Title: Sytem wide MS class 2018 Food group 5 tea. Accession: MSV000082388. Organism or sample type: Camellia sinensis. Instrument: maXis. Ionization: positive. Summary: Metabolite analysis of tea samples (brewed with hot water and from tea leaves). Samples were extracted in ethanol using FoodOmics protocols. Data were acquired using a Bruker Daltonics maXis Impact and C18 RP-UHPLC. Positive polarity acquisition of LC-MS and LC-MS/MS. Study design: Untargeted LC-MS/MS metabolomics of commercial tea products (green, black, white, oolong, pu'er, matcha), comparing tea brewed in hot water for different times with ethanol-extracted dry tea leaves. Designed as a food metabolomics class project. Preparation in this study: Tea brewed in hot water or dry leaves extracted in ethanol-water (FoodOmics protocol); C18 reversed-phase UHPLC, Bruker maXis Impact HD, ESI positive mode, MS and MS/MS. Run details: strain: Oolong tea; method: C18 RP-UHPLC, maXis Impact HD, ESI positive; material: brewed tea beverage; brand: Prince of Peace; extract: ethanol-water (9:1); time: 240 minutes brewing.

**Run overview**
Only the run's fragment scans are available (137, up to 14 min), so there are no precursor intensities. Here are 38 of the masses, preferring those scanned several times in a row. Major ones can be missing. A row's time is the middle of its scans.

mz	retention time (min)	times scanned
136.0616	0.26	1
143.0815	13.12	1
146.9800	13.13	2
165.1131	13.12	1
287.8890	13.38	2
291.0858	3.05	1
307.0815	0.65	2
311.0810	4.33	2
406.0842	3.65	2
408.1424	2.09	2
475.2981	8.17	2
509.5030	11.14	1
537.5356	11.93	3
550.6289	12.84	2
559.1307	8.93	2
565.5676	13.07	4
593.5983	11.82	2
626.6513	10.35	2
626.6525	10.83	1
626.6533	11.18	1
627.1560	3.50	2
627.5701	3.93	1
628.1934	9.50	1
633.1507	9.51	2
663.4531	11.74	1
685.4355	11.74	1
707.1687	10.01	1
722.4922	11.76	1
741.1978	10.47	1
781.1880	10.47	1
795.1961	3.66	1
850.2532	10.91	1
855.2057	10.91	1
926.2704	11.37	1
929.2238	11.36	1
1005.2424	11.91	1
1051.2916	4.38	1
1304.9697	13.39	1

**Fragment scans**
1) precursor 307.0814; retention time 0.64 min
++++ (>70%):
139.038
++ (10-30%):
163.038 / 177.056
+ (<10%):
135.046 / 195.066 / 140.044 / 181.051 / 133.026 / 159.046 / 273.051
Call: Level 2: Epigallocatechin | C15H14O7 | [M+H]+ | Oc1cc(O)c2c(c1)OC(c1cc(O)c(O)c(O)c1)C(O)C2. Belongs to Phenylpropanoids and polyketides / Flavonoids.

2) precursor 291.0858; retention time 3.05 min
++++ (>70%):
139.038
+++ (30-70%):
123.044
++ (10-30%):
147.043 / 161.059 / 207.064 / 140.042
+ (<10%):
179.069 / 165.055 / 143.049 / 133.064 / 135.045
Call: epicatechin, C15H14O6, [M+H]+, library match (level 2). SMILES Oc1cc(O)c2c(c1)OC(c1ccc(O)c(O)c1)C(O)C2 The spectrum does not separate it from 3`,4,4`,5,7-Pentahydroxyflavan (Oc1cc(O)c2c(c1)OC(c1ccc(O)c(O)c1)CC2O). Compound class: Flavonoids.

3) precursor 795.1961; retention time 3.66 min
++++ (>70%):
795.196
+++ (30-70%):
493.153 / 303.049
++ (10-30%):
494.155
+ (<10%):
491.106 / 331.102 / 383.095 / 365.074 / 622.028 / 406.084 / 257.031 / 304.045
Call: C33H40NaO21+; most likely C33H40O21 as [M+Na]+. No structure assigned. Class: Flavonoids.
Possible structures for C33H40O21 [M+Na]+ (probability):
- quercetin-3-O-glc-1-3-rham-1-6-glucoside, CC1OC(OCC2OC(Oc3c(-c4ccc(O)c(O)c4)oc4cc(O)cc(O)c4c3=O)C(O)C(O)C2O)C(O)C(OC2OC(CO)C(O)C(O)C2O)C1O: 0.11
- Quercetin 3-O-glucosylrutinoside, CC1OC(OCC2OC(Oc3c(-c4ccc(O)c(O)c4)oc4cc(O)cc(O)c4c3=O)C(O)C(O)C2O)C(O)C(O)C1OC1OC(CO)C(O)C(O)C1O: 0.04
- none of these: 0.85

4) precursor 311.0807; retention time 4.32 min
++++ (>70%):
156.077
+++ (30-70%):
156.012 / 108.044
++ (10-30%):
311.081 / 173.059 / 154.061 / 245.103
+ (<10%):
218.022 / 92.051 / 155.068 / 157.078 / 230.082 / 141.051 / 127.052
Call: [M+H]+ of C12H14N4O4S, probably Sulfadimethoxine, COc1cc(NS(=O)(=O)c2ccc(N)cc2)nc(OC)n1. Class: Benzene and substituted derivatives.
Possible structures for C12H14N4O4S [M+H]+ (probability):
- Sulfadimethoxine, COc1cc(NS(=O)(=O)c2ccc(N)cc2)nc(OC)n1: 0.79
- sulphamoprine, COc1cc(OC)nc(NS(=O)(=O)c2ccc(N)cc2)n1: 0.09
- Sulfadoxine, COc1ncnc(NS(=O)(=O)c2ccc(N)cc2)c1OC: 0.05
- none of these: 0.07

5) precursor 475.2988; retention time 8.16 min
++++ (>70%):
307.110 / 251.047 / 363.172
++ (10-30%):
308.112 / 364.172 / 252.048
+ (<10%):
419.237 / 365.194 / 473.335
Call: C28H44O4P+; most likely C28H43O4P as [M+H]+. No structure assigned. Class: Organic phosphoric acids and derivatives.

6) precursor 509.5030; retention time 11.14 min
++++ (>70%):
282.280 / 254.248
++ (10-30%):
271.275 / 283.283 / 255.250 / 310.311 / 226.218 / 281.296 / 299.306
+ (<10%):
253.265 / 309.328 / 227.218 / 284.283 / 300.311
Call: [M+H]+ of C32H64N2O2; a weak lead is N-[2-(tetradecanoylamino)ethyl]hexadecanamide, CCCCCCCCCCCCCCCC(=O)NCCNC(=O)CCCCCCCCCCCCC or something close to it. Class: Fatty Acyls.

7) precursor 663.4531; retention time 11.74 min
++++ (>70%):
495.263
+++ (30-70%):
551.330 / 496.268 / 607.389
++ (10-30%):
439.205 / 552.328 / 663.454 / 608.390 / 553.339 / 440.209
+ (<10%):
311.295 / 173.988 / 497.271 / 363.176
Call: Level 2: Tris(2,4-di-tert-butylphenyl)phosphate | C42H63O4P | [M+H]+ | CC(C)(C)c1ccc(OP(=O)(Oc2ccc(C(C)(C)C)cc2C(C)(C)C)Oc2ccc(C(C)(C)C)cc2C(C)(C)C)c(C(C)(C)C)c1. Belongs to Organic acids and derivatives / Organic phosphoric acids and derivatives.

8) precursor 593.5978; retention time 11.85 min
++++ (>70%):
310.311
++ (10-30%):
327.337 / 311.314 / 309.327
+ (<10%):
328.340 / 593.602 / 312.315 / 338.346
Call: Likely CCCCCCCCCCCCCCCCCC(=O)NCCNC(=O)CCCCCCCCCCCCCCCCC or a close isomer (C38H76N2O2, [M+H]+). Class: Fatty Acyls.

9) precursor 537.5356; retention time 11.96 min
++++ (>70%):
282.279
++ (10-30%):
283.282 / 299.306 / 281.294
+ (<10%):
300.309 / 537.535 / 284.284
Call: [M+H]+ of C34H68N2O2; a weak lead is N-[2-(hexadecanoylamino)ethyl]hexadecanamide, CCCCCCCCCCCCCCCC(=O)NCCNC(=O)CCCCCCCCCCCCCCC or something close to it. Class: Fatty Acyls.

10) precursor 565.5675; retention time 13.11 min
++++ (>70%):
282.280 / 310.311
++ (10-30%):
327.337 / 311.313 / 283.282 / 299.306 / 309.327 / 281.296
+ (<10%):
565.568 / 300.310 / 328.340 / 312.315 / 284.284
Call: [M+H]+ of C36H72N2O2; a weak lead is N-[2-(hexadecanoylamino)ethyl]octadecanamide, CCCCCCCCCCCCCCCCCC(=O)NCCNC(=O)CCCCCCCCCCCCCCC or something close to it. Class: Fatty Acyls.

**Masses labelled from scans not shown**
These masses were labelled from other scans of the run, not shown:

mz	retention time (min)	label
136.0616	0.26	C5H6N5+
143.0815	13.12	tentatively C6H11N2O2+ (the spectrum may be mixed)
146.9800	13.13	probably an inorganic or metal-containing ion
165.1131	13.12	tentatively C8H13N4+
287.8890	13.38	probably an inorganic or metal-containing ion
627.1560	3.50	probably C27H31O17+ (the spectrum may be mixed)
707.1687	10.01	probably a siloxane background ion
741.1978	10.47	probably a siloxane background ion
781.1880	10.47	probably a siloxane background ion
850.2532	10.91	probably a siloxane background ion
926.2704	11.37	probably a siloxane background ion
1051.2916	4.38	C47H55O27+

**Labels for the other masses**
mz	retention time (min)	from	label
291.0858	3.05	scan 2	putatively epicatechin or an isomer, C15H14O6 [M+H]+
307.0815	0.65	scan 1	putatively Epigallocatechin, C15H14O7 [M+H]+
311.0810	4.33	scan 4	likely Sulfadimethoxine, C12H14N4O4S [M+H]+, often an added standard
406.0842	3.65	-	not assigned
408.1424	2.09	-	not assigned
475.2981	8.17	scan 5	probably C28H43O4P [M+H]+
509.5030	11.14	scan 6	tentatively N-[2-(tetradecanoylamino)ethyl]hexadecanamide or an isomer, C32H64N2O2 [M+H]+, usually a lab contaminant
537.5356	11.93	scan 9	tentatively N-[2-(hexadecanoylamino)ethyl]hexadecanamide or an isomer, C34H68N2O2 [M+H]+, usually a lab contaminant
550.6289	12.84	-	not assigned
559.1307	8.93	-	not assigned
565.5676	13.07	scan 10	tentatively N-[2-(hexadecanoylamino)ethyl]octadecanamide or an isomer, C36H72N2O2 [M+H]+, usually a lab contaminant
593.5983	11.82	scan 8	likely CCCCCCCCCCCCCCCCCC(=O)NCCNC(=O)CCCCCCCCCCCCCCCCC or an isomer, C38H76N2O2 [M+H]+, usually a lab contaminant
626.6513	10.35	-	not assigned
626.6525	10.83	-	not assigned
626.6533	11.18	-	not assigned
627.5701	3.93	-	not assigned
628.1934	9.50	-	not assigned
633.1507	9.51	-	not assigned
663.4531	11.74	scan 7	putatively Tris(2,4-di-tert-butylphenyl)phosphate, C42H63O4P [M+H]+, usually a lab contaminant
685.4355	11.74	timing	probably [M+Na]+ of the molecule that gives 663.4531 (putatively Tris(2,4-di-tert-butylphenyl)phosphate), usually a lab contaminant
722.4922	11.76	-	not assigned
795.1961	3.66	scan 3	probably C33H40O21 [M+Na]+
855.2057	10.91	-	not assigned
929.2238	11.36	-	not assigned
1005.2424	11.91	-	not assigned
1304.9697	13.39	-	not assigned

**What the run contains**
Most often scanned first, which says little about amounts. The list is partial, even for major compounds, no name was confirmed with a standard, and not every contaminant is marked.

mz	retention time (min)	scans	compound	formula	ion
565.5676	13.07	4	tentatively N-[2-(hexadecanoylamino)ethyl]octadecanamide or an isomer, usually a lab contaminant	C36H72N2O2	[M+H]+
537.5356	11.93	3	tentatively N-[2-(hexadecanoylamino)ethyl]hexadecanamide or an isomer, usually a lab contaminant	C34H68N2O2	[M+H]+
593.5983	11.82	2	likely CCCCCCCCCCCCCCCCCC(=O)NCCNC(=O)CCCCCCCCCCCCCCCCC or an isomer, usually a lab contaminant	C38H76N2O2	[M+H]+
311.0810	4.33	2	likely Sulfadimethoxine, often an added standard	C12H14N4O4S	[M+H]+
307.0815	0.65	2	putatively Epigallocatechin	C15H14O7	[M+H]+
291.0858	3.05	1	putatively epicatechin or an isomer	C15H14O6	[M+H]+
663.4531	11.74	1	putatively Tris(2,4-di-tert-butylphenyl)phosphate, usually a lab contaminant	C42H63O4P	[M+H]+
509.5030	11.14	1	tentatively N-[2-(tetradecanoylamino)ethyl]hexadecanamide or an isomer, usually a lab contaminant	C32H64N2O2	[M+H]+